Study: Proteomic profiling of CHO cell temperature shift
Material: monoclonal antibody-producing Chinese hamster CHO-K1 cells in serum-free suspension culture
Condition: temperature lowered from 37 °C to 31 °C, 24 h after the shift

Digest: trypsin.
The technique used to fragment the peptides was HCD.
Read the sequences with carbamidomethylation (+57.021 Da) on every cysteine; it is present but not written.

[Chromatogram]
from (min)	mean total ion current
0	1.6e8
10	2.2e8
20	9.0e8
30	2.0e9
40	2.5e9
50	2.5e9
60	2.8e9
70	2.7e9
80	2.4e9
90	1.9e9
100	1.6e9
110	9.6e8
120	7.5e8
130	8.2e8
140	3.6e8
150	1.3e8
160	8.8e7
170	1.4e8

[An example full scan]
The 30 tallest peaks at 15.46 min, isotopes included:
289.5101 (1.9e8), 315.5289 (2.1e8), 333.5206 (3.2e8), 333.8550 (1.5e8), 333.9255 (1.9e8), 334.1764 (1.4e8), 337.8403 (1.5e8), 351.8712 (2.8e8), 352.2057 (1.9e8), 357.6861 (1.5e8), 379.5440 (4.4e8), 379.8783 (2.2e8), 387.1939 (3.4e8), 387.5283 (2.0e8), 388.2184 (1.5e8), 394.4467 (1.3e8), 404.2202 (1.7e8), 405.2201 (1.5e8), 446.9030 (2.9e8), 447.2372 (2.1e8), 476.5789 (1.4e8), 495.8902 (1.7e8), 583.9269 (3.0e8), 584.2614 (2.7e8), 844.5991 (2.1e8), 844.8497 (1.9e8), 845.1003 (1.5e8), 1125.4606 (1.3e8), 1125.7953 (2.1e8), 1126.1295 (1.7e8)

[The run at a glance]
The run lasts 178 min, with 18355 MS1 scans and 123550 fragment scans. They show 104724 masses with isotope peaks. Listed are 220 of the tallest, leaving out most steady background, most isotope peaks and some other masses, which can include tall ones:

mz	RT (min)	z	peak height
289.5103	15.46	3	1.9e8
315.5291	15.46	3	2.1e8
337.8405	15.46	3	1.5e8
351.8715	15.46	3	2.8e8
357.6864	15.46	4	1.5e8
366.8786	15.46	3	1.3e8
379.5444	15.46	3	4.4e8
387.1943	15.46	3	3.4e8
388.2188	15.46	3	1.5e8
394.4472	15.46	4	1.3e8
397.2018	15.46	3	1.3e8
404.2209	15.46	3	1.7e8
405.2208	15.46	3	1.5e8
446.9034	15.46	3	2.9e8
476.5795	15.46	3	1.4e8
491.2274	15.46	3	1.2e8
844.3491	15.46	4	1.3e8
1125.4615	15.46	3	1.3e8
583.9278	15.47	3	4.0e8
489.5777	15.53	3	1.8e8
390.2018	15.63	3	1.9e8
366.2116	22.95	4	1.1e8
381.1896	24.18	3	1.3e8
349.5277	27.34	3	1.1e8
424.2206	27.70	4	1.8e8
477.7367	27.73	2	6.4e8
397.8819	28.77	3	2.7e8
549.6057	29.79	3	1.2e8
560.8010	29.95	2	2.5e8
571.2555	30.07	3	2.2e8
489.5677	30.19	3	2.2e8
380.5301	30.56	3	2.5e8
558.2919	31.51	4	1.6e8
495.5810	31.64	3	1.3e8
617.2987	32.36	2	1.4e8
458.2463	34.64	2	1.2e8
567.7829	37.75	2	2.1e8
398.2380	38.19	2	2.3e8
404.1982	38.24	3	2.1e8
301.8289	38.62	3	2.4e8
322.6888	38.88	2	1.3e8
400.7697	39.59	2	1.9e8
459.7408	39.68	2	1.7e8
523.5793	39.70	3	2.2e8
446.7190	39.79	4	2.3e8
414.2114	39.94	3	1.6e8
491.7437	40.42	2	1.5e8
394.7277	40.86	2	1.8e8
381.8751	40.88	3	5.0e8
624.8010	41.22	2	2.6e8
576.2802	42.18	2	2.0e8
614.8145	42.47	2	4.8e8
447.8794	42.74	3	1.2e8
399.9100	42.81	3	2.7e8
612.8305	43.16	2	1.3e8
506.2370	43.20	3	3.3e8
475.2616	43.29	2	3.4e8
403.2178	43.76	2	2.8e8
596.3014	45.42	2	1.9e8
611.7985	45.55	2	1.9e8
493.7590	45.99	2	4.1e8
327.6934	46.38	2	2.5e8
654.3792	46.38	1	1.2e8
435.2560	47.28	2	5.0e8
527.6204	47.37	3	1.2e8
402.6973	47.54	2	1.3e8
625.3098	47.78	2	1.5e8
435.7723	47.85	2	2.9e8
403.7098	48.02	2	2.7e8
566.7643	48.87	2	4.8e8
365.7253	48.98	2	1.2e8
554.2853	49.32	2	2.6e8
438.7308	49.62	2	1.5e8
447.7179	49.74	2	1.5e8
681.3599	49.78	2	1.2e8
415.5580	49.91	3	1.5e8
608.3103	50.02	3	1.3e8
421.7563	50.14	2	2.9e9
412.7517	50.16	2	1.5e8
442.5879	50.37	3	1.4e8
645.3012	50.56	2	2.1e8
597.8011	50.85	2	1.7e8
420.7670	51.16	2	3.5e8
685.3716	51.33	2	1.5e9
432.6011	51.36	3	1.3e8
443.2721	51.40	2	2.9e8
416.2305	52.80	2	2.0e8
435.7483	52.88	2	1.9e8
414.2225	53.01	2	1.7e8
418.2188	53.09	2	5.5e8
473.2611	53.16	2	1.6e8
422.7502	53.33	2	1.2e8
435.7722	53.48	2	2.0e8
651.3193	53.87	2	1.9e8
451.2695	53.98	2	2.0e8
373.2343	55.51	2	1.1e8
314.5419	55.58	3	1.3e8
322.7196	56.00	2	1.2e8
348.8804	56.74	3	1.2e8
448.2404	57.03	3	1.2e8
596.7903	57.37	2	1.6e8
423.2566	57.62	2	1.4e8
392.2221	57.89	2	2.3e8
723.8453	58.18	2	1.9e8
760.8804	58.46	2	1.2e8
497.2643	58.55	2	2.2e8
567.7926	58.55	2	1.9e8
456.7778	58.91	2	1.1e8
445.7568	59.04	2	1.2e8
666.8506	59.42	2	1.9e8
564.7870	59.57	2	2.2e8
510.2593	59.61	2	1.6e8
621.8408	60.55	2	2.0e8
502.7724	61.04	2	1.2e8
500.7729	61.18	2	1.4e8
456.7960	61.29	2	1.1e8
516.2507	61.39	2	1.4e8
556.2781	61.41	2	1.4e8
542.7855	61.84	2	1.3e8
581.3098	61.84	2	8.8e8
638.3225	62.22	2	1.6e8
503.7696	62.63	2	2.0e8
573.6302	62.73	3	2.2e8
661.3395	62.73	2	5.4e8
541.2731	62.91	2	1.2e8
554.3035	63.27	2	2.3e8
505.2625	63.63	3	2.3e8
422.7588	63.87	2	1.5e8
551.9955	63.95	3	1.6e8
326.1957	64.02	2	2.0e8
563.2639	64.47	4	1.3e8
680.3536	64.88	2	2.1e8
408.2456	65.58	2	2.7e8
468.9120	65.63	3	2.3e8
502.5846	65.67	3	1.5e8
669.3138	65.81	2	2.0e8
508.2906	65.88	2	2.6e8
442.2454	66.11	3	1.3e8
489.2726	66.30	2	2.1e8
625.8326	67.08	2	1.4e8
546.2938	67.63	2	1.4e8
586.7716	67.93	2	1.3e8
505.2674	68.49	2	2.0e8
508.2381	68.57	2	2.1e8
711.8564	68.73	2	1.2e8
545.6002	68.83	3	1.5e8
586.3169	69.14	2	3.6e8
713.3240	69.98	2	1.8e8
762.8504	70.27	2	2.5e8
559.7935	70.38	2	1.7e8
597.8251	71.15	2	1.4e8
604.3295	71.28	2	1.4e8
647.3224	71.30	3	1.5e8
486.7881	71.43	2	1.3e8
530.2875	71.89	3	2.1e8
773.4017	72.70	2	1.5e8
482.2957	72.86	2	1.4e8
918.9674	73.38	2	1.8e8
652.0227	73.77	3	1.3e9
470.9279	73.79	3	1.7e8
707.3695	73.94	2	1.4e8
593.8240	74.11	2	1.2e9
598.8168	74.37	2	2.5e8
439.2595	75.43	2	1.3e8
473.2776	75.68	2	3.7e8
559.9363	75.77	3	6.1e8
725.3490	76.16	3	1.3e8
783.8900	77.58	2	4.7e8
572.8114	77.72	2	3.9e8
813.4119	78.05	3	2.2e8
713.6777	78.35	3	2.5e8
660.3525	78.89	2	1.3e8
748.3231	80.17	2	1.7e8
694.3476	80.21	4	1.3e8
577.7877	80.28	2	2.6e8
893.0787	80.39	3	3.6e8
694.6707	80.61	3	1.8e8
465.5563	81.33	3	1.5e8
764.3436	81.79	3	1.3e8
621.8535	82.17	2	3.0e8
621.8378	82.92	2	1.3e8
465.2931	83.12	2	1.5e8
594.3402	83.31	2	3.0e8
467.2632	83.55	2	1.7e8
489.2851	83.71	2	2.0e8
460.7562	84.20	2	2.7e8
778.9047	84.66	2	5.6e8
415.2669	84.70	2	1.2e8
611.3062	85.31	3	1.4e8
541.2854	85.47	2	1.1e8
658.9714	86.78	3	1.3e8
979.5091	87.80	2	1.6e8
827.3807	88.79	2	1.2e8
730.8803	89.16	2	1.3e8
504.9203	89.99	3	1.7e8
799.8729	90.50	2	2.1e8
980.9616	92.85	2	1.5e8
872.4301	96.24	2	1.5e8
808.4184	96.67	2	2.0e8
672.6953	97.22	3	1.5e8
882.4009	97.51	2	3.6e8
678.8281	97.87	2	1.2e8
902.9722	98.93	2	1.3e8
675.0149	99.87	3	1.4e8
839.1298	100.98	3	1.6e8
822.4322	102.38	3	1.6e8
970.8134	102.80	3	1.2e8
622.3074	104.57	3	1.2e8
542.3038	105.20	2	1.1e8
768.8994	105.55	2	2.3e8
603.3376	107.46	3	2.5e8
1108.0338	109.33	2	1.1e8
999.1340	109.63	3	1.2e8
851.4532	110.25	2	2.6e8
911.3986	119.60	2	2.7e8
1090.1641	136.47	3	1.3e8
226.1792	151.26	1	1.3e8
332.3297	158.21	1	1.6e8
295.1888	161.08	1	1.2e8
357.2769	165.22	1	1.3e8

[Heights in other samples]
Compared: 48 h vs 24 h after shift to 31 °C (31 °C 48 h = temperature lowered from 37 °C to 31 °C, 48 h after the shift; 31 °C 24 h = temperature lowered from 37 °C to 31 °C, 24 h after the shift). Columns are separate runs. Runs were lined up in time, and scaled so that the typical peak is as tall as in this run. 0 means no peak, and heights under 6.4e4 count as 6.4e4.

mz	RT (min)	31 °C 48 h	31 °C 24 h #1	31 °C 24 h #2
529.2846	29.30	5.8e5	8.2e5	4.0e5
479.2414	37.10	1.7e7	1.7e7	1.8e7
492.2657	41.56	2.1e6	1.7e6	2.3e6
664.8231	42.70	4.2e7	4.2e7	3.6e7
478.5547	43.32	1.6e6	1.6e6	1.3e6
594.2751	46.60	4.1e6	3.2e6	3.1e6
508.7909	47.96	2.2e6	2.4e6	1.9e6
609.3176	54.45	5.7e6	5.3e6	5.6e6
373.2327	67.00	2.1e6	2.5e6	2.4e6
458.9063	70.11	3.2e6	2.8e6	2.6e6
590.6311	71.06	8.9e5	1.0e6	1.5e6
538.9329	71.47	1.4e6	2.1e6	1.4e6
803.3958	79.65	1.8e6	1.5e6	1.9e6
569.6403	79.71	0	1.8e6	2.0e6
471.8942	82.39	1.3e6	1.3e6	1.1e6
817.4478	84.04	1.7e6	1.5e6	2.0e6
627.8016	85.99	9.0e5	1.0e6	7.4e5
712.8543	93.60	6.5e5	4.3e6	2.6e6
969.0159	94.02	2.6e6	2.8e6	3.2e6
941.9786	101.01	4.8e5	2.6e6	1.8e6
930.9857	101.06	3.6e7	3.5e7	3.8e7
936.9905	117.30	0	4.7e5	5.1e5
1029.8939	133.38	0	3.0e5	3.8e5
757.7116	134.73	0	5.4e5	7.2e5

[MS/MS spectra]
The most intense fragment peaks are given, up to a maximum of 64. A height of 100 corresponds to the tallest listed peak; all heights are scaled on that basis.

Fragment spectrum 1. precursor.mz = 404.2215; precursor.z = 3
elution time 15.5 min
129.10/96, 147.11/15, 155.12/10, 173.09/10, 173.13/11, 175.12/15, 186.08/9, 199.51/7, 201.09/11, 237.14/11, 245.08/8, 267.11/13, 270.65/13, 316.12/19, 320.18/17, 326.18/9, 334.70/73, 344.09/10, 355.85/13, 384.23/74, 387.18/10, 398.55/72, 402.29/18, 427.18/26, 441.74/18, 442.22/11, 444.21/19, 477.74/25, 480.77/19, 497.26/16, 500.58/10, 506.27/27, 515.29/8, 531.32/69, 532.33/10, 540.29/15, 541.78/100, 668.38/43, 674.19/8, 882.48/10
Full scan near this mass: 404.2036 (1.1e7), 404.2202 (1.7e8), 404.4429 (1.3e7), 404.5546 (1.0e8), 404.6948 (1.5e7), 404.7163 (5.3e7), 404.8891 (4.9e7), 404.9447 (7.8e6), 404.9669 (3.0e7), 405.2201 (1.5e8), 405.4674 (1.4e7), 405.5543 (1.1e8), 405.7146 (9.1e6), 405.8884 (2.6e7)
Best candidate: KAEDVHEVRK
P(correct): 99%
What each peak is: 147.11 = y1 | 402.29 = y3 | 531.32 = y4 | 668.38 = y5 | 334.70 = y5++ | 384.23 = y6++ | 882.48 = y7 | 441.74 = y7++ | 506.27 = y8++ | 541.78 = y9++ | 444.21 = b4 | 129.10 = y1-H2O | 326.18 = y5-NH3++ | 497.26 = y8-H2O++ | 427.18 = b4-NH3 | 398.55 = precursor-NH3+++ | 173.09 = int AE-CO | 201.09 = int AE | 237.14 = int VH | 245.08 = int ED | 267.11 = int HE | 316.12 = int AED

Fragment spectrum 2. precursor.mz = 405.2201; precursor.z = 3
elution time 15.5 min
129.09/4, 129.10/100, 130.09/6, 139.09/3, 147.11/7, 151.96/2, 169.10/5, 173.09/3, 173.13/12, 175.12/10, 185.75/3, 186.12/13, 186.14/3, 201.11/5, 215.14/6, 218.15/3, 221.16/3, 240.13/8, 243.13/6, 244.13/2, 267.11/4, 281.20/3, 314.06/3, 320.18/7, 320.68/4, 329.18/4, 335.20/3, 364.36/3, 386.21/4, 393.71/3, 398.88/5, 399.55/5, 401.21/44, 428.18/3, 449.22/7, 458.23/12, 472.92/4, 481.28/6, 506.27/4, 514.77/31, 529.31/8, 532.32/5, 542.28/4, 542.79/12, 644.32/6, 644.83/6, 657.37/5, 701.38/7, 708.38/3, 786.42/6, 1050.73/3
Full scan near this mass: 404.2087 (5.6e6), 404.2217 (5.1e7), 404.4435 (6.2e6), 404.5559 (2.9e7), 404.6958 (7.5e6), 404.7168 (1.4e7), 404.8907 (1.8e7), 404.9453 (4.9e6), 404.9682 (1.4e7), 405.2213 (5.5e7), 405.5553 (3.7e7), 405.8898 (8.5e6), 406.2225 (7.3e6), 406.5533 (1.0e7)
Best candidate: GKLEEQKPER
P(correct): 99%
What each peak is: 175.12 = y1 | 401.21 = y3 | 201.11 = y3++ | 529.31 = y4 | 657.37 = y5 | 329.18 = y5++ | 786.42 = y6 | 393.71 = y6++ | 458.23 = y7++ | 514.77 = y8++ | 386.21 = y9+++ | 186.12 = b2 | 320.18 = y5-H2O++ | 320.68 = y5-NH3++ | 449.22 = y7-H2O++ | 506.27 = y8-NH3++ | 169.10 = b2-NH3 | 281.20 = b3-H2O | 399.55 = precursor-NH3+++ | 215.14 = int LE-CO | 243.13 = int LE

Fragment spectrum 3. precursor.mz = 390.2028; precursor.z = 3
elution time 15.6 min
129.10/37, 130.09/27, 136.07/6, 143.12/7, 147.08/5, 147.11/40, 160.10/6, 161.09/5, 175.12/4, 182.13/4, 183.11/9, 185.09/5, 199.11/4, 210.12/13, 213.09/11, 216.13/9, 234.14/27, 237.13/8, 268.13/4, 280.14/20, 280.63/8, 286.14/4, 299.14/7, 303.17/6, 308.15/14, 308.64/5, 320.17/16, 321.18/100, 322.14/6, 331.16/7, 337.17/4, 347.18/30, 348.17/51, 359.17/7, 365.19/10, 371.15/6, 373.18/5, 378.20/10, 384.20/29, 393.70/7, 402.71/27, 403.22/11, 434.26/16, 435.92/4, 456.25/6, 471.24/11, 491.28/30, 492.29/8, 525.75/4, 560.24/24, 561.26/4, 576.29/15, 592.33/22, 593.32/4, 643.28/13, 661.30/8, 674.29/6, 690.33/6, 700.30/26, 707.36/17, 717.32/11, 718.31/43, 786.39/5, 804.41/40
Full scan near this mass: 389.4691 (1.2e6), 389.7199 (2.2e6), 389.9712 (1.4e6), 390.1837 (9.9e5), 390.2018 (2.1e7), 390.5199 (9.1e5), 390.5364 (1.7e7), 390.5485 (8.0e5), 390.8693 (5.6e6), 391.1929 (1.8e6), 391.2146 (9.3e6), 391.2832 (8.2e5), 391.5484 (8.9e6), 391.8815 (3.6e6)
Best candidate: QVHPDTGISSK
P(correct): 99%
What each peak is: 147.11 = y1 | 234.14 = y2 | 321.18 = y3 | 161.09 = y3++ | 434.26 = y4 | 491.28 = y5 | 592.33 = y6 | 707.36 = y7 | 804.41 = y8 | 402.71 = y8++ | 471.24 = y9++ | 365.19 = b3 | 129.10 = y1-H2O | 130.09 = y1-NH3 | 216.13 = y2-H2O | 303.17 = y3-H2O | 690.33 = y7-NH3 | 786.39 = y8-H2O | 393.70 = y8-H2O++ | 210.12 = b2-H2O | 347.18 = b3-H2O | 348.17 = b3-NH3 | 560.24 = b5-NH3 | 280.14 = b5-H2O++ | 280.63 = b5-NH3++ | 661.30 = b6-NH3 | 717.32 = b7-H2O | 718.31 = b7-NH3 | 359.17 = b7-H2O++ | 384.20 = precursor-H2O+++ | 185.09 = int PD-CO | 213.09 = int PD | 237.13 = int VH | 371.15 = int PDTG

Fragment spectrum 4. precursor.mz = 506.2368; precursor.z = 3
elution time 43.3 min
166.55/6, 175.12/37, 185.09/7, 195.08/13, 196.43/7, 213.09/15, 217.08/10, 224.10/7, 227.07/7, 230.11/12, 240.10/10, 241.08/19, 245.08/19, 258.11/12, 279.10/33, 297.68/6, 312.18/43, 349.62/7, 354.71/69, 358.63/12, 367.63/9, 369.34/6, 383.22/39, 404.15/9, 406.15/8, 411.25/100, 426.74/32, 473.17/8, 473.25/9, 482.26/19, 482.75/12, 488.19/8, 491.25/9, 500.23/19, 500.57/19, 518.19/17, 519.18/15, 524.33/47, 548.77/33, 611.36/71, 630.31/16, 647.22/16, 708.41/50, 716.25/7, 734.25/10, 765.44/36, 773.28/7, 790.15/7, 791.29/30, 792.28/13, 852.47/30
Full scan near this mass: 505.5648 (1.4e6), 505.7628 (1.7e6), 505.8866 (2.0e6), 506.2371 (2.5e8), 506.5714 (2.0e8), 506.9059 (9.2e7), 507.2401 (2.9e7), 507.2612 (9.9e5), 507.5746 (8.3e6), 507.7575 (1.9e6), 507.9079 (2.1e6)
Best candidate: QEYDESGPSIVHR
P(correct): 99%
What each peak is: 175.12 = y1 | 312.18 = y2 | 411.25 = y3 | 524.33 = y4 | 611.36 = y5 | 708.41 = y6 | 354.71 = y6++ | 765.44 = y7 | 383.22 = y7++ | 852.47 = y8 | 426.74 = y8++ | 491.25 = y9++ | 548.77 = y10++ | 630.31 = y11++ | 258.11 = b2 | 482.26 = y9-H2O++ | 482.75 = y9-NH3++ | 240.10 = b2-H2O | 241.08 = b2-NH3 | 404.15 = b3-NH3 | 518.19 = b4-H2O | 519.18 = b4-NH3 | 647.22 = b5-H2O | 734.25 = b6-H2O | 791.29 = b7-H2O | 230.11 = a2 | 500.23 = precursor-H2O+++ | 500.57 = precursor-NH3+++ | 185.09 = int PS | 217.08 = int ES | 227.07 = int DE-H2O | 245.08 = int DE | 279.10 = int YD

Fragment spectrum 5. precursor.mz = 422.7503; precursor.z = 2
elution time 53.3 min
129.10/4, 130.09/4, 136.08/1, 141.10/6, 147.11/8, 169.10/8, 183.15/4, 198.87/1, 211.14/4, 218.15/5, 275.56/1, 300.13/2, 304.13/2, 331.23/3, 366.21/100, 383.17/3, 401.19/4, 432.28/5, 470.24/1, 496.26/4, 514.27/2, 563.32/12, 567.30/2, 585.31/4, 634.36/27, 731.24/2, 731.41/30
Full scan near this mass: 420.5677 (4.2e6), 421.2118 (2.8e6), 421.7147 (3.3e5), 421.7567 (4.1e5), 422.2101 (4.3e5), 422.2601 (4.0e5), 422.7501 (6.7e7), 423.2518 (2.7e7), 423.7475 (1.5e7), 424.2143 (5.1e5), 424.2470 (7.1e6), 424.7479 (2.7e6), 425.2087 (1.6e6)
Best candidate: IPAMTIAK
P(correct): 99%
What each peak is: 147.11 = y1 | 218.15 = y2 | 331.23 = y3 | 432.28 = y4 | 563.32 = y5 | 634.36 = y6 | 731.41 = y7 | 366.21 = y7++ | 211.14 = b2 | 514.27 = b5 | 129.10 = y1-H2O | 130.09 = y1-NH3 | 496.26 = b5-H2O | 183.15 = a2 | 141.10 = int PA-CO | 169.10 = int PA | 300.13 = int PAM | 304.13 = int AMT | 401.19 = int PAMT | 585.31 = int PAMTIA

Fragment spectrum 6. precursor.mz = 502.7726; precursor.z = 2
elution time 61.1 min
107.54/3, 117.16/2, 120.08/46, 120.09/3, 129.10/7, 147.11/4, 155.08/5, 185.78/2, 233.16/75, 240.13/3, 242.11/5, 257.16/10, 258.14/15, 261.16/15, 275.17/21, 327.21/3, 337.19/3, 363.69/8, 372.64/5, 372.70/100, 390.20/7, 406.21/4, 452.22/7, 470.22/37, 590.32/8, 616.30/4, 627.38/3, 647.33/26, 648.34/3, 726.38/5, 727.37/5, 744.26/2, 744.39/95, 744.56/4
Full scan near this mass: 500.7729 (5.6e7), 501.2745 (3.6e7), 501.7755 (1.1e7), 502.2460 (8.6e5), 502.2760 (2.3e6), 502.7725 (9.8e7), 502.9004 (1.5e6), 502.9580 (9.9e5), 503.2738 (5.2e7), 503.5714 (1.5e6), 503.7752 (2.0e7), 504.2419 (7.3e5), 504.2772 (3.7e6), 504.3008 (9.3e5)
Best candidate: LFPGSLDQK
P(correct): 99%
What each peak is: 147.11 = y1 | 275.17 = y2 | 390.20 = y3 | 590.32 = y5 | 647.33 = y6 | 744.39 = y7 | 372.70 = y7++ | 261.16 = b2 | 129.10 = y1-H2O | 257.16 = y2-H2O | 258.14 = y2-NH3 | 726.38 = y7-H2O | 363.69 = y7-H2O++ | 233.16 = a2 | 155.08 = int PG | 242.11 = int PGS | 470.22 = int PGSLD | 120.08 = immonium F

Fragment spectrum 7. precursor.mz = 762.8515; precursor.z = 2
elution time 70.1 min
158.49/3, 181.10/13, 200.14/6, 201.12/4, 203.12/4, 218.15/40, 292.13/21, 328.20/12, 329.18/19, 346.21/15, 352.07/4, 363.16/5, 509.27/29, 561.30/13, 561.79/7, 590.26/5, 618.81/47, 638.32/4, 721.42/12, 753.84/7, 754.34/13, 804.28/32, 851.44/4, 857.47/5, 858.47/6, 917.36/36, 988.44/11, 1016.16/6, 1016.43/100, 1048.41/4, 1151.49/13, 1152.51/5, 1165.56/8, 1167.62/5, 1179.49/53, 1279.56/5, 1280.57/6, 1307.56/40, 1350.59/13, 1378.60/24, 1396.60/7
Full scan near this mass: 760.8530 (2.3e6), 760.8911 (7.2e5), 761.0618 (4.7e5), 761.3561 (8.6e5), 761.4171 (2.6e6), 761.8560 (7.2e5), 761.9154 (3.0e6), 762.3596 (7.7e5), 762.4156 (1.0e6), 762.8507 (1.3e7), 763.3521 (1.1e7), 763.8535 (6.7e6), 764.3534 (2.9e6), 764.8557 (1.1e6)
Best candidate: [+42.0106]-MDDREDLVYQAK
P(correct): 99%
What each peak is: 218.15 = y2 | 346.21 = y3 | 509.27 = y4 | 721.42 = y6 | 561.30 = y9++ | 618.81 = y10++ | 804.28 = b6 | 917.36 = b7 | 1016.43 = b8 | 1179.49 = b9 | 590.26 = b9++ | 1307.56 = b10 | 1378.60 = b11 | 200.14 = y2-H2O | 201.12 = y2-NH3 | 328.20 = y3-H2O | 329.18 = y3-NH3 | 988.44 = a8 | 1279.56 = a10 | 1350.59 = a11 | 753.84 = precursor-H2O++ | 754.34 = precursor-NH3++ | 292.13 = int YQ | 363.16 = int YQA | 1280.57 = a10 13C

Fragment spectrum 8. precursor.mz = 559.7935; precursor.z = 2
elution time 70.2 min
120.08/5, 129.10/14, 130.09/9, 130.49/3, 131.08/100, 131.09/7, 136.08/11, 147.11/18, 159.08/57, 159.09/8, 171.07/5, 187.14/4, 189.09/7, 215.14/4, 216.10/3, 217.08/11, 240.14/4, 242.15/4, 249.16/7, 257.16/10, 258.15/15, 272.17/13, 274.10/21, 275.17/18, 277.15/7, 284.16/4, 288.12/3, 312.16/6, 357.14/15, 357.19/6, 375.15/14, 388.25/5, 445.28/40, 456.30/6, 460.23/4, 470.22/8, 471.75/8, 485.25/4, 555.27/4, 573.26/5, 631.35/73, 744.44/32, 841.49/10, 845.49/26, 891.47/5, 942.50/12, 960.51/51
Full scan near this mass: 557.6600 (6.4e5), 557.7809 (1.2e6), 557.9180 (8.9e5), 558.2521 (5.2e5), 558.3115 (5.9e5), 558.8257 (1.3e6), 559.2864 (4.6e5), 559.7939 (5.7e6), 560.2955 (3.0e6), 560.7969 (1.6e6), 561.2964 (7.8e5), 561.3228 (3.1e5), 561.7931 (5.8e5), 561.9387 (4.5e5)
Best candidate: SADTLWGIQK
P(correct): 99%
What each peak is: 147.11 = y1 | 275.17 = y2 | 388.25 = y3 | 445.28 = y4 | 631.35 = y5 | 744.44 = y6 | 845.49 = y7 | 960.51 = y8 | 159.08 = b2 | 274.10 = b3 | 375.15 = b4 | 129.10 = y1-H2O | 130.09 = y1-NH3 | 257.16 = y2-H2O | 258.15 = y2-NH3 | 942.50 = y8-H2O | 471.75 = y8-H2O++ | 357.14 = b4-H2O | 470.22 = b5-H2O | 131.08 = a2 | 187.14 = int TL-CO | 189.09 = int DT-CO | 215.14 = int TL | 217.08 = int DT | 242.15 = int IQ | 357.19 = int LWG | 485.25 = int WGIQ | 159.09 = immonium W

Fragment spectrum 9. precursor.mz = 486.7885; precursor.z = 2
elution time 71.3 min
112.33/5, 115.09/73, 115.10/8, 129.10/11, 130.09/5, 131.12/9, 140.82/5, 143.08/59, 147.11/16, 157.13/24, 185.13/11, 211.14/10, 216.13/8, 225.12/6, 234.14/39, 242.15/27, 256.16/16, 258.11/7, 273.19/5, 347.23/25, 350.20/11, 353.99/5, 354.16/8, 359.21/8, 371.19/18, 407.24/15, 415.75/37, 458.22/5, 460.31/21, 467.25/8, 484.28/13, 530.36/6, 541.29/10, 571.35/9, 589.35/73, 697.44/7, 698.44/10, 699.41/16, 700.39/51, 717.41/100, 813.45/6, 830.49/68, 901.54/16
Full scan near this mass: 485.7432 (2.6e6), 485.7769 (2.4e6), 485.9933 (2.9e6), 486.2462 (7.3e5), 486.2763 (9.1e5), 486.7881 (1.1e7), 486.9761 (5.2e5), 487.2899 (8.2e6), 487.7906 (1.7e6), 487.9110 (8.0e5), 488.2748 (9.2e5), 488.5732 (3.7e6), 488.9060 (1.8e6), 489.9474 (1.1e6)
Best candidate: AALQELLSK
P(correct): 99%
What each peak is: 147.11 = y1 | 234.14 = y2 | 347.23 = y3 | 460.31 = y4 | 589.35 = y5 | 717.41 = y6 | 359.21 = y6++ | 830.49 = y7 | 415.75 = y7++ | 901.54 = y8 | 143.08 = b2 | 256.16 = b3 | 129.10 = y1-H2O | 130.09 = y1-NH3 | 216.13 = y2-H2O | 571.35 = y5-H2O | 699.41 = y6-H2O | 700.39 = y6-NH3 | 350.20 = y6-H2O++ | 407.24 = y7-NH3++ | 115.09 = a2 | 157.13 = int AL-CO | 185.13 = int AL | 242.15 = int LQ | 258.11 = int QE | 371.19 = int LQE | 484.28 = int LQEL

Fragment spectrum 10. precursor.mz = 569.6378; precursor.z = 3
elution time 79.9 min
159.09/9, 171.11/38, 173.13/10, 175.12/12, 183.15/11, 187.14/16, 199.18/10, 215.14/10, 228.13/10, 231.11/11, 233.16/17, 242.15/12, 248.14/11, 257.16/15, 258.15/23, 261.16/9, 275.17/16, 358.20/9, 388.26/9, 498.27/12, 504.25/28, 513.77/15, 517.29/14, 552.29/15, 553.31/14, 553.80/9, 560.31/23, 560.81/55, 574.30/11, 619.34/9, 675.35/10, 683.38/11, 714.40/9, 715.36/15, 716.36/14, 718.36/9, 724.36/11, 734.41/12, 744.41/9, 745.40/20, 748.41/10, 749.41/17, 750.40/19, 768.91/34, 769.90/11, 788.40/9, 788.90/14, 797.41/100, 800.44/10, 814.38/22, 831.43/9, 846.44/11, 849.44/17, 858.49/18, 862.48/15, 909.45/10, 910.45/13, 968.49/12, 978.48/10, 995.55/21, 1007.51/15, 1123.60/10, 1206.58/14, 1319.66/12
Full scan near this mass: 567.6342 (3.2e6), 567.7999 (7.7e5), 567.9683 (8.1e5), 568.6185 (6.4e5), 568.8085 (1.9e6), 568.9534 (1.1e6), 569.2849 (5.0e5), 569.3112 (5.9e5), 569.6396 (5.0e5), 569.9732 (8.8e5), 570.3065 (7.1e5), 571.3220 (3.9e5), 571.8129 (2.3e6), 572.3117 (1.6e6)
Best candidate: LGGNELQHLEVELQK
P(correct): 99%
What each peak is: 275.17 = y2 | 388.26 = y3 | 517.29 = y4 | 745.40 = y6 | 858.49 = y7 | 995.55 = y8 | 498.27 = y8++ | 1123.60 = y9 | 683.38 = y11++ | 768.91 = y13++ | 797.41 = y14++ | 171.11 = b2 | 228.13 = b3 | 849.44 = b8 | 1319.66 = b12 | 257.16 = y2-H2O | 258.15 = y2-NH3 | 553.31 = y9-H2O++ | 553.80 = y9-NH3++ | 788.40 = y14-H2O++ | 788.90 = y14-NH3++ | 242.15 = int LQ

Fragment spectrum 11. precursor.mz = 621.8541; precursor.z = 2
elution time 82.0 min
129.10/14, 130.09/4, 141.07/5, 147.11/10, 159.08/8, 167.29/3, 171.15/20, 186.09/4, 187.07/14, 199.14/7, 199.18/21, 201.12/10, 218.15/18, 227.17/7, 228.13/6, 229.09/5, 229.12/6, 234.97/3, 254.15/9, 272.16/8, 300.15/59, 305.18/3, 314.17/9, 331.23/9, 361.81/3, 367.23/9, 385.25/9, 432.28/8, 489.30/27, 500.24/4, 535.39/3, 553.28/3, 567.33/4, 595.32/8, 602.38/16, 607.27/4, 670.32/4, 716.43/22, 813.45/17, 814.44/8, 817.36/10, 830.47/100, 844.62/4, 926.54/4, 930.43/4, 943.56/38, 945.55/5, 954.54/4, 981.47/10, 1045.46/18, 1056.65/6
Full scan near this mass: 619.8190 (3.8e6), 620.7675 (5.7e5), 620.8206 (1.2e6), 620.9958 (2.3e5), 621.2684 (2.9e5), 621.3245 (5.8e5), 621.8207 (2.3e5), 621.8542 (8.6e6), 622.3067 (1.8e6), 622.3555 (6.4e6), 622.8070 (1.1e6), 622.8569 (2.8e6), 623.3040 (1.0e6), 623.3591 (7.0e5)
Best candidate: ADLINNLGTIAK
P(correct): 99%
What each peak is: 147.11 = y1 | 218.15 = y2 | 331.23 = y3 | 432.28 = y4 | 489.30 = y5 | 602.38 = y6 | 716.43 = y7 | 830.47 = y8 | 943.56 = y9 | 1056.65 = y10 | 187.07 = b2 | 300.15 = b3 | 129.10 = y1-H2O | 130.09 = y1-NH3 | 201.12 = y2-NH3 | 813.45 = y8-NH3 | 159.08 = a2 | 272.16 = a3 | 199.18 = int LI-CO | 227.17 = int LI | 228.13 = int IN | 229.09 = int NN | 229.12 = int DL | 385.25 = int LGTI

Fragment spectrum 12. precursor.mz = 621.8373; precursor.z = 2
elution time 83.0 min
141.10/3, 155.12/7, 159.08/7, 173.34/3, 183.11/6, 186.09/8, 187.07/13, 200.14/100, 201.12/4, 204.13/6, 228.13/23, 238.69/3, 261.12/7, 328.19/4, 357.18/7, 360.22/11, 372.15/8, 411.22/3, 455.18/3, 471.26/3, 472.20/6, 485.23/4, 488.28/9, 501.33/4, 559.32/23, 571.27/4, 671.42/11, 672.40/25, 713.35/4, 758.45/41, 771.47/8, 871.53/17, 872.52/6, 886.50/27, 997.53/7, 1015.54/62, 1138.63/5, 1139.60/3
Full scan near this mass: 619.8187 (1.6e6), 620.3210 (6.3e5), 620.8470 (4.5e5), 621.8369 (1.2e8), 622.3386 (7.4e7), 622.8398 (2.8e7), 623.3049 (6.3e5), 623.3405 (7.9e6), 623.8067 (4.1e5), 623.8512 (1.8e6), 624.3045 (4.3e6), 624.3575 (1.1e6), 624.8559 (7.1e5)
Best candidate: NIEDVIAQGVGK
P(correct): 99%
What each peak is: 204.13 = y2 | 360.22 = y4 | 488.28 = y5 | 559.32 = y6 | 672.40 = y7 | 771.47 = y8 | 886.50 = y9 | 1015.54 = y10 | 228.13 = b2 | 357.18 = b3 | 472.20 = b4 | 571.27 = b5 | 471.26 = y5-NH3 | 328.19 = y7-NH3++ | 997.53 = y10-H2O | 455.18 = b4-NH3 | 200.14 = a2 | 186.09 = int QG
Another precursor seems to contribute: DAGQISGLNVLR [z=2] - 187.07 = b2 | 372.15 = b4 | 485.23 = b5 | 671.42 = y6 | 758.45 = y7 | 871.53 = y8

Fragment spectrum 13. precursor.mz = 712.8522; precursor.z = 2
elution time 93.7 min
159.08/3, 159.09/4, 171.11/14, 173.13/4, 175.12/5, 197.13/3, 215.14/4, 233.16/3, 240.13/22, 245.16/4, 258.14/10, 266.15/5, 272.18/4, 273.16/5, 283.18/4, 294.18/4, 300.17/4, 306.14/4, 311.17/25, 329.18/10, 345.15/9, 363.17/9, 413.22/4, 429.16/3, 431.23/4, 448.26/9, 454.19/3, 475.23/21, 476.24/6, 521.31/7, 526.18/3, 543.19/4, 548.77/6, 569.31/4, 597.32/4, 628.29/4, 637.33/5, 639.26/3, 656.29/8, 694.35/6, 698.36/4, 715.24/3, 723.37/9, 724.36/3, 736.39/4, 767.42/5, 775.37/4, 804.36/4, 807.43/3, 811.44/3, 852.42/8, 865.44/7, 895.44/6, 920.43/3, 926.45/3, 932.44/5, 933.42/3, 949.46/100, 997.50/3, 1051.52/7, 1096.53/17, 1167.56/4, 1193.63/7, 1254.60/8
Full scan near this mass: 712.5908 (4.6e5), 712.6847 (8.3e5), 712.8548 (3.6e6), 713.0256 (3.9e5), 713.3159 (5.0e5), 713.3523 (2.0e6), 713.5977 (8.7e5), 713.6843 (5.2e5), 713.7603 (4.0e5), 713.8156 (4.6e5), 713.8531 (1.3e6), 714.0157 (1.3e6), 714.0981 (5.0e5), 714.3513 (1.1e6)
Best candidate: GISAFPESDNLFK
P(correct): 99%
What each peak is: 294.18 = y2 | 521.31 = y4 | 723.37 = y6 | 852.42 = y7 | 949.46 = y8 | 475.23 = y8++ | 1096.53 = y9 | 548.77 = y9++ | 1167.56 = y10 | 1254.60 = y11 | 171.11 = b2 | 258.14 = b3 | 329.18 = b4 | 476.24 = b5 | 932.44 = y8-NH3 | 240.13 = b3-H2O | 311.17 = b4-H2O | 159.08 = int SA | 306.14 = int SAF | 656.29 = int PESDNL
Another precursor seems to contribute: LWSLDSDEPVADIEGHTVR [z=3] - 175.12 = y1 | 300.17 = b2 | 569.31 = y5 | 698.36 = y6 | 811.44 = y7 | 1193.63 = y11

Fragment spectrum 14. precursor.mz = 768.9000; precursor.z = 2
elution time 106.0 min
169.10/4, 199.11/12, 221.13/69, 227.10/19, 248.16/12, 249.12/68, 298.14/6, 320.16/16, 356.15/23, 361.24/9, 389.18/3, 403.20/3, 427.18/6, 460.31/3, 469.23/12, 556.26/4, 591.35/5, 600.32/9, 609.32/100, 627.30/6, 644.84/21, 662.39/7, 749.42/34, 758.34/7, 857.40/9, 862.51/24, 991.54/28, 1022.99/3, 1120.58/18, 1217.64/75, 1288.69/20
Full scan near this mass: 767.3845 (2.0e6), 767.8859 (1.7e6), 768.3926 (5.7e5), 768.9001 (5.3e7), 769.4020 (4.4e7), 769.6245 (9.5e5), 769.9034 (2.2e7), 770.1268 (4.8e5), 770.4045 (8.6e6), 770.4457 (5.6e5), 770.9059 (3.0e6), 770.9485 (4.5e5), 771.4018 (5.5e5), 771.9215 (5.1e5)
Best candidate: TFAPEEISAMVLTK
P(correct): 99%
What each peak is: 248.16 = y2 | 361.24 = y3 | 460.31 = y4 | 591.35 = y5 | 662.39 = y6 | 749.42 = y7 | 862.51 = y8 | 991.54 = y9 | 1120.58 = y10 | 1217.64 = y11 | 609.32 = y11++ | 1288.69 = y12 | 644.84 = y12++ | 249.12 = b2 | 320.16 = b3 | 600.32 = y11-H2O++ | 857.40 = b8-H2O | 221.13 = a2 | 169.10 = int AP | 199.11 = int PE-CO | 227.10 = int PE | 298.14 = int APE | 356.15 = int PEE | 389.18 = int SAMV | 403.20 = int ISAM | 469.23 = int PEEI | 627.30 = int PEEISA

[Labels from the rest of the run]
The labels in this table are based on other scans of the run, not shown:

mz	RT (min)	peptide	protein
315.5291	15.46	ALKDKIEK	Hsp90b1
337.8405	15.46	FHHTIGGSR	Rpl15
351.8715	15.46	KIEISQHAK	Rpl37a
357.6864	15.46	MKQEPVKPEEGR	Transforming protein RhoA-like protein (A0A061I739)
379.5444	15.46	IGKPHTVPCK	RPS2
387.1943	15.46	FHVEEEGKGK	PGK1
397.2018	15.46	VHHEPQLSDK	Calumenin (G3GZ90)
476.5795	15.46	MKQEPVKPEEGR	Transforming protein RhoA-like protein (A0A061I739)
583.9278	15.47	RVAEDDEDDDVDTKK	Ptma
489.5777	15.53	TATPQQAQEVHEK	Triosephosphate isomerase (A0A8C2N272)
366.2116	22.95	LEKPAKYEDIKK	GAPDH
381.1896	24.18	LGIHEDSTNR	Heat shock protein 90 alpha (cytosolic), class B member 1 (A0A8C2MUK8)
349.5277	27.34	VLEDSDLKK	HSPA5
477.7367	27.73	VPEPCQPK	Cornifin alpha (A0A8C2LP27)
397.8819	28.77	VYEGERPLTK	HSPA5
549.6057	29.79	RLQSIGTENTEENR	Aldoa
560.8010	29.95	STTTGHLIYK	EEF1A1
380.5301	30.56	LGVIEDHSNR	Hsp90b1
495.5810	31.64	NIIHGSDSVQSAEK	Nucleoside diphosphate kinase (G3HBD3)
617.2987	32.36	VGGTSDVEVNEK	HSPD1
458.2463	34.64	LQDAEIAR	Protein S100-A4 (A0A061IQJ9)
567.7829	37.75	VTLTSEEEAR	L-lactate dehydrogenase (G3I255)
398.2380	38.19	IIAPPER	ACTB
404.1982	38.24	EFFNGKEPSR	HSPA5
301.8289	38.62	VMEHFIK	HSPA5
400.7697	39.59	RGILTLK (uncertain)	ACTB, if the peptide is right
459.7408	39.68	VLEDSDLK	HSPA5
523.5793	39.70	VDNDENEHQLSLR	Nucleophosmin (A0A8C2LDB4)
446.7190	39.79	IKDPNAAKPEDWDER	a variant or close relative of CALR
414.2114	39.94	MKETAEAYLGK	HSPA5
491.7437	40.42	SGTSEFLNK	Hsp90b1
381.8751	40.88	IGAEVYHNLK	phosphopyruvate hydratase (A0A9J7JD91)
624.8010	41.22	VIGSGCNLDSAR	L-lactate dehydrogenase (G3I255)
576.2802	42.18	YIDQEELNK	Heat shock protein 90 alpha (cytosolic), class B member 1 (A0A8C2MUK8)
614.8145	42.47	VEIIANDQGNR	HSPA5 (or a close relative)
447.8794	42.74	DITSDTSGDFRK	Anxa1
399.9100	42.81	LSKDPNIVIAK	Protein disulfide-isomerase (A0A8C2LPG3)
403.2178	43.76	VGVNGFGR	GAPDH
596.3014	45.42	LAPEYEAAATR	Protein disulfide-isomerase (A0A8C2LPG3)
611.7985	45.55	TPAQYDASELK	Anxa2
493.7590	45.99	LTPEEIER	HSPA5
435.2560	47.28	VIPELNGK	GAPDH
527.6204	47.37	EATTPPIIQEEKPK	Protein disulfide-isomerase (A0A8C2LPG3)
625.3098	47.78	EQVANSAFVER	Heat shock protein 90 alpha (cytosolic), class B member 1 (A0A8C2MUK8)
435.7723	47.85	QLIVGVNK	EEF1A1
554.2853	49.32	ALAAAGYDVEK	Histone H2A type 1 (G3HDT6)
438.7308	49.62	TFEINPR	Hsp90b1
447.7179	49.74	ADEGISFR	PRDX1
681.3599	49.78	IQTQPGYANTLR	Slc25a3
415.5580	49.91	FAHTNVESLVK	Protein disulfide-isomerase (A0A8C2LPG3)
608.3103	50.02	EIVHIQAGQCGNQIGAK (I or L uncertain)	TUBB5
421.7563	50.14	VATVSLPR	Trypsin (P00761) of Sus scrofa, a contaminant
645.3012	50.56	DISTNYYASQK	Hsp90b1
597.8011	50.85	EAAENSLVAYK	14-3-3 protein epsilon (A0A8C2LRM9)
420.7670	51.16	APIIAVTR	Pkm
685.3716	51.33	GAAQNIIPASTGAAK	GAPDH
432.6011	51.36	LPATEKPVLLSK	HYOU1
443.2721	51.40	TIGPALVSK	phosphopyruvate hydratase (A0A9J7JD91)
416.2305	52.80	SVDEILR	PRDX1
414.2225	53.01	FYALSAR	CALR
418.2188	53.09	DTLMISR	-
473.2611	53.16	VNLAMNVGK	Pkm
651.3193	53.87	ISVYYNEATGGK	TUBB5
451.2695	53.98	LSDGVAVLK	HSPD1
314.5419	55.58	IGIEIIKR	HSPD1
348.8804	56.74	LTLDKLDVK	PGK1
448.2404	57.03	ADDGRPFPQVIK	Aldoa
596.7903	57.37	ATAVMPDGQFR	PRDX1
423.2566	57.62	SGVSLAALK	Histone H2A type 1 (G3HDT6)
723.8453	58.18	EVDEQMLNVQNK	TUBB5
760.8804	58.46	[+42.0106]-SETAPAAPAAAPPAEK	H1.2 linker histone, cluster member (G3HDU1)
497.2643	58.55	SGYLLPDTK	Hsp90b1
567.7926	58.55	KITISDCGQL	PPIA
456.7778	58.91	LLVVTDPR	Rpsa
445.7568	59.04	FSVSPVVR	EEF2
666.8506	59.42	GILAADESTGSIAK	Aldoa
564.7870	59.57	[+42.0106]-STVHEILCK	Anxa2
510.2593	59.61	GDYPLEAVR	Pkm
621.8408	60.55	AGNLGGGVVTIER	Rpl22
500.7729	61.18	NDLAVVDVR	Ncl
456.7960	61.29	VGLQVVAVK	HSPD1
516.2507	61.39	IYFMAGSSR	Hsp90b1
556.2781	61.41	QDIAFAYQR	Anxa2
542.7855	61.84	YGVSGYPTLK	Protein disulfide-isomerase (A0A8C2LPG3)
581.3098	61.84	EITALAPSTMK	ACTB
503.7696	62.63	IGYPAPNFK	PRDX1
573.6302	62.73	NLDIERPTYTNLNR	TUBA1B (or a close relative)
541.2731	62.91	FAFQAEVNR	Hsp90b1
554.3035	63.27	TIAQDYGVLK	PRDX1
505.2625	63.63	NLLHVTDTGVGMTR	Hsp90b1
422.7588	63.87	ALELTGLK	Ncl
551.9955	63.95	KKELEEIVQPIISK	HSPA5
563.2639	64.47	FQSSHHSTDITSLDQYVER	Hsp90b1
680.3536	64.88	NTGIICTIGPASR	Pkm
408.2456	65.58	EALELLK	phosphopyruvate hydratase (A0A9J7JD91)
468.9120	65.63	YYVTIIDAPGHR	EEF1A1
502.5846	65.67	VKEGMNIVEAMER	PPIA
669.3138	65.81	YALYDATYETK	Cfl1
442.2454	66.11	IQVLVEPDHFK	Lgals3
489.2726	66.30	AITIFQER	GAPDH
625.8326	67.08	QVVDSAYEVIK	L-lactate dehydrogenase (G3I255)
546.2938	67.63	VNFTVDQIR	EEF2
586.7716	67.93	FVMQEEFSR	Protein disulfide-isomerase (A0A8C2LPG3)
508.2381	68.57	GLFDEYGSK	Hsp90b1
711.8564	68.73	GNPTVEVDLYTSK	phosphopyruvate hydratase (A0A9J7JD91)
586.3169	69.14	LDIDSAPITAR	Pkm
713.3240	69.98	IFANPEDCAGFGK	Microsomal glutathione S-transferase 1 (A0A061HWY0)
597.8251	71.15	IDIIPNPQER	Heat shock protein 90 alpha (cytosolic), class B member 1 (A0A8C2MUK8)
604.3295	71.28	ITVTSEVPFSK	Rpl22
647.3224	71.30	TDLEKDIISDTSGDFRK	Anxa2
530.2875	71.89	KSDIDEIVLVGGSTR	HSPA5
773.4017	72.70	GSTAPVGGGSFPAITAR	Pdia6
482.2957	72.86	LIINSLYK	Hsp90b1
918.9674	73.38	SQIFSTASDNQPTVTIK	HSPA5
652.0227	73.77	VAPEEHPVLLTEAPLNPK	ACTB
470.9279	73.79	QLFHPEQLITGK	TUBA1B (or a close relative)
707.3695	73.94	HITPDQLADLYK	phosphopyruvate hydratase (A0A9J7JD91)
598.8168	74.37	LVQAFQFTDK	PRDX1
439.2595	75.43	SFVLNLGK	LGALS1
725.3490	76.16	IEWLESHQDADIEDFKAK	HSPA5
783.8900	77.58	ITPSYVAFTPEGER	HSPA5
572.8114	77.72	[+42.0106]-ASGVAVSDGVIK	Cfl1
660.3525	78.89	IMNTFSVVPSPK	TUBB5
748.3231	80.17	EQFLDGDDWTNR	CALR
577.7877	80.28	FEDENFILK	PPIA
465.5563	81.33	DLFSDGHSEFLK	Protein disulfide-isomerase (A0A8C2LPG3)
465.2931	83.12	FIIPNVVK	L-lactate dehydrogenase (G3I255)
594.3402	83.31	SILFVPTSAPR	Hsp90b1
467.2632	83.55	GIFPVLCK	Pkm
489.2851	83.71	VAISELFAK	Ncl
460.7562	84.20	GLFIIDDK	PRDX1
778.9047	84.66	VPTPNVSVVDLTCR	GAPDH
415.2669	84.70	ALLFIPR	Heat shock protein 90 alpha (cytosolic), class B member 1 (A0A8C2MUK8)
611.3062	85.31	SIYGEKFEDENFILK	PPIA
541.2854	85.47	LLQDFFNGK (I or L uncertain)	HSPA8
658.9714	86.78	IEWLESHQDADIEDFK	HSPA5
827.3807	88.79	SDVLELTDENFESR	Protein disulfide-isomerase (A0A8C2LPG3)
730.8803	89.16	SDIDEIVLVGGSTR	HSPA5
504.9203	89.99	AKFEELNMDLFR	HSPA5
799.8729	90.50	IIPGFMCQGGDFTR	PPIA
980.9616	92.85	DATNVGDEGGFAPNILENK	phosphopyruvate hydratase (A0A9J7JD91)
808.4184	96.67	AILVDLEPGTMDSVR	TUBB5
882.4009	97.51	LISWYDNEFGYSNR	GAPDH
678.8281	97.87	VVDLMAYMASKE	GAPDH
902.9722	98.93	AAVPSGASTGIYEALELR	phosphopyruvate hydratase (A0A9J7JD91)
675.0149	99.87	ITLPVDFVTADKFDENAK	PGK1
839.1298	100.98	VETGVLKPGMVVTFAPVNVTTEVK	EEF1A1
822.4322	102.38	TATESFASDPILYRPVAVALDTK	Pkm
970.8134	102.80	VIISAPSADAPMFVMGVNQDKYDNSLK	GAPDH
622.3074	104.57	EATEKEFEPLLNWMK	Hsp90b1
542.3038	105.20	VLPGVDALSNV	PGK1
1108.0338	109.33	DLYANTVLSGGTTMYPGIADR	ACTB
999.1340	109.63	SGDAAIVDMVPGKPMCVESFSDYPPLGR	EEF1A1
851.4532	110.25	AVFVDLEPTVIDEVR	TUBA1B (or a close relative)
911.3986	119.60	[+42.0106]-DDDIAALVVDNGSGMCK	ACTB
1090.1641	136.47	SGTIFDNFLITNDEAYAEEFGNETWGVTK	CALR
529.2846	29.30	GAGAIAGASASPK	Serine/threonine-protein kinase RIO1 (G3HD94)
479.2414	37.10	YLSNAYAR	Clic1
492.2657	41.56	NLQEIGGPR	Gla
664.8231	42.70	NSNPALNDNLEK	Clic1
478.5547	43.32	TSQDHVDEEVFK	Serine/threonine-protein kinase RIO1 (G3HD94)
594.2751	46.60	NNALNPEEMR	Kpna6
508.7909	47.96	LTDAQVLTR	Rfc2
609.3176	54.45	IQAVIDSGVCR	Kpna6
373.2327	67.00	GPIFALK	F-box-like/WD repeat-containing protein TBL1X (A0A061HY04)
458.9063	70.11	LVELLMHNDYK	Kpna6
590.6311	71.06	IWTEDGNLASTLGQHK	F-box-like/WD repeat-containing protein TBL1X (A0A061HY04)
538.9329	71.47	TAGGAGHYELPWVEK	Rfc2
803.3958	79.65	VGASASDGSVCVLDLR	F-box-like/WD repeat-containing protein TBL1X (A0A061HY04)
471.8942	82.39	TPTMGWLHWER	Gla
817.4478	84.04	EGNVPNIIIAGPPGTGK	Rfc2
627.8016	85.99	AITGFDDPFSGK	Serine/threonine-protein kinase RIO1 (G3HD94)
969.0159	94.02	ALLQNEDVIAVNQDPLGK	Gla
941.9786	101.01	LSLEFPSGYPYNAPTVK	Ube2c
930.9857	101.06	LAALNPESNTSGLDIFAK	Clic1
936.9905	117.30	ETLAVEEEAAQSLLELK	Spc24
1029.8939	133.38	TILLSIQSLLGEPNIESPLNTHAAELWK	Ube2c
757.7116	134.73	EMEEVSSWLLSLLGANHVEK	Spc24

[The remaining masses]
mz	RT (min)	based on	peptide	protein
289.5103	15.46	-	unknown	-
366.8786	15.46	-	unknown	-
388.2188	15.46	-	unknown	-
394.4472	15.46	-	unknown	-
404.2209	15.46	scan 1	KAEDVHEVRK	Pkm
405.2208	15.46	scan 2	GKLEEQKPER	Tpt1
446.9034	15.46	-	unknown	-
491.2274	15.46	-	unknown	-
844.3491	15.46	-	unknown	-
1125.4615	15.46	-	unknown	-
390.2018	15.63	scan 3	QVHPDTGISSK	Histone H3.1t (G3HHM2)
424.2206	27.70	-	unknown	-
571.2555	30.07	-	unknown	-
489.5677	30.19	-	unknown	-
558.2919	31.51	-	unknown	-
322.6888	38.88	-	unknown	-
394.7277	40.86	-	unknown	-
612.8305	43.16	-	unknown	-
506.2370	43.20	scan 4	QEYDESGPSIVHR	ACTB
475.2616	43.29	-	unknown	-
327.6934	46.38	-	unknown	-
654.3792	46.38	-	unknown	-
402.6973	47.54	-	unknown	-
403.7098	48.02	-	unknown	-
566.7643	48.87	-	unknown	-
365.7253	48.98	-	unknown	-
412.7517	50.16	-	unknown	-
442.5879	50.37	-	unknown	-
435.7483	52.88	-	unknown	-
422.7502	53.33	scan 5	IPAMTIAK	HSPD1
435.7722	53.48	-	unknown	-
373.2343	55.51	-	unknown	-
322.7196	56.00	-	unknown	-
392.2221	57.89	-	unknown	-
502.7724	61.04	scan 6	LFPGSLDQK	CALR
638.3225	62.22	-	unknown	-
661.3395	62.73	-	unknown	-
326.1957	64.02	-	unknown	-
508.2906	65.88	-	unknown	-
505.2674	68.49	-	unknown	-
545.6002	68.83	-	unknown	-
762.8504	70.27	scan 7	[+42.0106]-MDDREDLVYQAK	14-3-3 protein epsilon (A0A8C2LRM9)
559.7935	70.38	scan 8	SADTLWGIQK	L-lactate dehydrogenase (G3I255)
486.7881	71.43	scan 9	AALQELLSK	Rps25
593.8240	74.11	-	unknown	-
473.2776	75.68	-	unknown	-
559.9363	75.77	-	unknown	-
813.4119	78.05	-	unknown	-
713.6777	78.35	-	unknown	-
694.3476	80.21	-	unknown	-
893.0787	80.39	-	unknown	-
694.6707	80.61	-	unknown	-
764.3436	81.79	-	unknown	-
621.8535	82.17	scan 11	ADLINNLGTIAK	Heat shock protein 90 alpha (cytosolic), class B member 1 (A0A8C2MUK8)
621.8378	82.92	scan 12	NIEDVIAQGVGK	Rplp2
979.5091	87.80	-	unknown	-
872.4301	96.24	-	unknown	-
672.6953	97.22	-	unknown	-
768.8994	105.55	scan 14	TFAPEEISAMVLTK	HSPA5
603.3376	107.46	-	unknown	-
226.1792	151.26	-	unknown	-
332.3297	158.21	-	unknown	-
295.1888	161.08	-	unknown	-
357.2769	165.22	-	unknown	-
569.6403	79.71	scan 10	LGGNELQHLEVELQK	Spc24
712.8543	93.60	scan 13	GISAFPESDNLFK	Ube2c

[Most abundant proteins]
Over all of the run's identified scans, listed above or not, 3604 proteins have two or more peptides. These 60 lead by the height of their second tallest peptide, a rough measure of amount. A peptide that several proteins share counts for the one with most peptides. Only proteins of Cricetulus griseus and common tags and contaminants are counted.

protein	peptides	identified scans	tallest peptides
Actin, cytoplasmic 1 (ACTB, P48975)	96	439	1.3e9 8.8e8 6.5e8
Glyceraldehyde-3-phosphate dehydrogenase (GAPDH, P17244)	100	627	1.5e9 7.8e8 6.9e8
Endoplasmic reticulum chaperone BiP (HSPA5, G3I8R9)	83	457	5.6e8 5.6e8 5.4e8
Elongation factor 1-alpha 1 (EEF1A1, P62629)	72	436	1.1e9 5.5e8 2.9e8
Pyruvate kinase (Pkm, A0A9J7K853)	70	329	3.6e8 3.5e8 2.9e8
Endoplasmin (Hsp90b1, G3HQM6)	111	698	3.9e8 3.0e8 2.6e8
phosphopyruvate hydratase (LOC113830659, A0A9J7JD91)	61	315	5.0e8 2.9e8 2.7e8
Peroxiredoxin-1 (PRDX1, Q9JKY1)	20	68	4.1e8 2.7e8 2.5e8
Peptidyl-prolyl cis-trans isomerase A (PPIA, P14851)	29	116	3.0e8 2.6e8 2.1e8
14-3-3 protein epsilon (LOC100753603, A0A8C2LRM9)	38	185	2.7e8 2.5e8 1.7e8
Heat shock protein 90 alpha (cytosolic), class B member 1 (LOC100754792, A0A8C2MUK8)	78	253	3.0e8 2.3e8 2.0e8
Tubulin alpha-1B chain (TUBA1B, P68361)	60	205	2.6e8 2.2e8 1.7e8
L-lactate dehydrogenase (I79_017480, G3I255)	48	102	2.6e8 2.1e8 1.7e8
Tubulin beta-5 chain (TUBB5, P69893)	109	336	2.0e8 2.0e8 1.9e8
Cofilin 1, non-muscle (Cfl1, G3IDM2)	25	120	3.9e8 2.0e8 7.3e7
Protein disulfide-isomerase (A0A8C2LPG3)	78	173	2.7e8 1.9e8 1.5e8
Annexin (Anxa2, A0A8C2QG32)	53	134	2.2e8 1.9e8 1.9e8
Histone H2A type 1 (I79_008702, G3HDT6)	7	15	2.6e8 1.8e8 1.6e8
Heat shock cognate 71 kDa protein (HSPA8, P19378)	61	207	2.2e8 1.7e8 1.7e8
Calreticulin (CALR, Q8K3H7)	47	151	2.3e8 1.7e8 1.7e8
60 kDa heat shock protein, mitochondrial (HSPD1, P18687)	69	335	2.0e8 1.6e8 1.4e8
Nucleolin (Ncl, A0A8C2QPD9)	54	135	2.0e8 1.5e8 1.4e8
Prothymosin alpha (Ptma, A0A9J7FBS8)	8	30	4.0e8 1.5e8 3.4e7
Phosphoglycerate kinase 1 (PGK1, P50310)	46	122	3.4e8 1.4e8 1.2e8
Large ribosomal subunit protein eL22 (Rpl22, A0A3L7IA10)	13	34	2.0e8 1.4e8 2.5e7
Nucleoside diphosphate kinase (LOC100765627, G3HBD3)	20	63	1.5e8 1.3e8 1.1e8
Elongation factor 2 (EEF2, P09445)	100	270	1.4e8 1.2e8 9.7e7
Fructose-bisphosphate aldolase (Aldoa, A0A061IB69)	50	123	1.9e8 1.2e8 1.2e8
Annexin (Anxa1, G3I5L3)	43	119	1.4e8 1.2e8 1.0e8
Histone H4 (I79_012827, G3HPV6)	34	73	2.8e8 1.1e8 8.9e7
60S ribosomal protein L6 (LOC100770677, A0A3L7HPP8)	26	58	3.2e8 1.1e8 7.2e7
Cornifin alpha (LOC100760951, A0A8C2LP27)	14	32	6.4e8 1.1e8 3.1e7
40S ribosomal protein S25 (Rps25, A0A061I1P3)	8	13	1.3e8 1.1e8 4.6e7
Heterogeneous nuclear ribonucleoprotein A1 (Hnrnpa1, A0A8C2M0H3)	35	85	1.7e8 1.0e8 5.8e7
Protein disulfide-isomerase A6 (Pdia6, A0A8C2MCQ6)	38	84	1.5e8 1.0e8 9.0e7
10 kDa heat shock protein, mitochondrial (H671_2g6480, A0A061ID29)	11	28	1.2e8 9.9e7 7.0e7
Large ribosomal subunit protein P2 (Rplp2, G3I3H2)	17	29	1.3e8 9.6e7 4.5e7
Calumenin (I79_003123, G3GZ90)	24	57	1.3e8 9.5e7 3.4e7
RNA helicase (LOC100769812, A0A8C2LSK1)	48	136	9.9e7 9.4e7 8.6e7
ADP/ATP translocase (Slc25a5, A0A8C2LJ81)	23	49	1.1e8 9.3e7 9.0e7
ATP synthase subunit alpha (Atp5f1a, A0A061ICE4)	39	76	9.9e7 9.2e7 8.4e7
Talin-1 (I79_012132, G3HN02)	9	22	9.2e7 9.1e7 7.0e7
High mobility group protein B1 (HMGB1, P07156)	17	60	1.0e8 9.0e7 4.3e7
ATP synthase subunit beta (I79_013474, G3HRN0)	47	142	8.9e7 8.6e7 8.0e7
GTP-binding nuclear protein Ran (Ran, A0A8C2MF66)	15	48	1.6e8 8.4e7 7.6e7
40S ribosomal protein S8 (Rps8, A0A8C2QPQ2)	13	24	1.1e8 8.4e7 6.1e7
Small ribosomal subunit protein eS1 (Rps3a, G3HKG8)	25	62	8.9e7 8.3e7 5.5e7
Peptidyl-prolyl cis-trans isomerase (Ppib, G3H533)	18	46	8.3e7 8.2e7 5.4e7
Small ribosomal subunit protein uS5 (RPS2, P46791)	23	45	4.4e8 8.1e7 6.7e7
60S ribosomal protein L7a (Rpl7a, A0A8C2M728)	25	40	8.4e7 8.1e7 5.6e7
Small ribosomal subunit protein uS4 (Rps9, A0A3L7H764)	16	29	9.1e7 7.9e7 6.6e7
Small ribosomal subunit protein uS11 (RPS14, P62265)	14	28	8.1e7 7.8e7 2.3e7
Transketolase (Tkt, G3GUU5)	45	114	9.2e7 7.5e7 6.0e7
Heterogeneous nuclear ribonucleoproteins A2/B1 (Hnrnpa2b1, A0A8C2MXI6)	21	79	7.6e7 7.5e7 3.9e7
Elongation factor 1-gamma (Eef1g, A0A9J7JHW4)	34	70	7.9e7 7.5e7 7.2e7
Galectin (Lgals3, A0A8C2MX39)	16	41	1.3e8 7.4e7 7.1e7
60S ribosomal protein L18 isoform X2 (Rpl18, A0A9J7JUB5)	10	17	8.6e7 7.3e7 6.0e7
Galectin-1 (LGALS1, P48538)	16	44	1.3e8 7.1e7 5.6e7
Eukaryotic translation initiation factor 5A (Eif5a, A0A8C2MWQ9)	32	97	7.4e7 7.0e7 4.7e7
protein deglycase (Park7, G3IEU2)	28	88	7.1e7 7.0e7 5.9e7

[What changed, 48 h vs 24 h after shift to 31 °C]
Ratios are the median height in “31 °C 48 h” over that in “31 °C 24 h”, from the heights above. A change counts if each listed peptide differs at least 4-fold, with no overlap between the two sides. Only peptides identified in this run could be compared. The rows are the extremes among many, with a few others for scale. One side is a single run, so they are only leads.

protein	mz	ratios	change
Importin subunit alpha (Kpna6, G3H951)	609.3176, 594.2751, 458.9063	1, 1.3, 1.2	not clearly different
Alpha-galactosidase (Gla, A0A8C2QMJ7)	969.0159, 492.2657, 471.8942	0.87, 1.1, 1.1	not clearly different
Serine/threonine-protein kinase RIO1 (I79_008473, G3HD94)	478.5547, 627.8016, 529.2846	1.1, 1, 0.95	not clearly different
Chloride intracellular channel protein (Clic1, A0A9J7HCK9)	664.8231, 930.9857, 479.2414	1.1, 0.99, 0.97	not clearly different
Replication factor C subunit 2 (Rfc2, A0A9J7JIC1)	508.7909, 538.9329, 817.4478	1, 0.8, 0.97	not clearly different
F-box-like/WD repeat-containing protein TBL1X (H671_xg20387, A0A061HY04)	373.2327, 803.3958, 590.6311	0.86, 1.1, 0.71	not clearly different
Ubiquitin-conjugating enzyme E2 C (Ube2c, A0A3L7HCU2)	712.8543, 941.9786, 1029.8939	0.19, 0.22, under 0.19	less in 31 °C 48 h
Kinetochore protein Spc24 (Spc24, A0A9J7JNN2)	569.6403, 757.7116, 936.9905	under 0.034, under 0.1, under 0.13	less in 31 °C 48 h, where it was not detected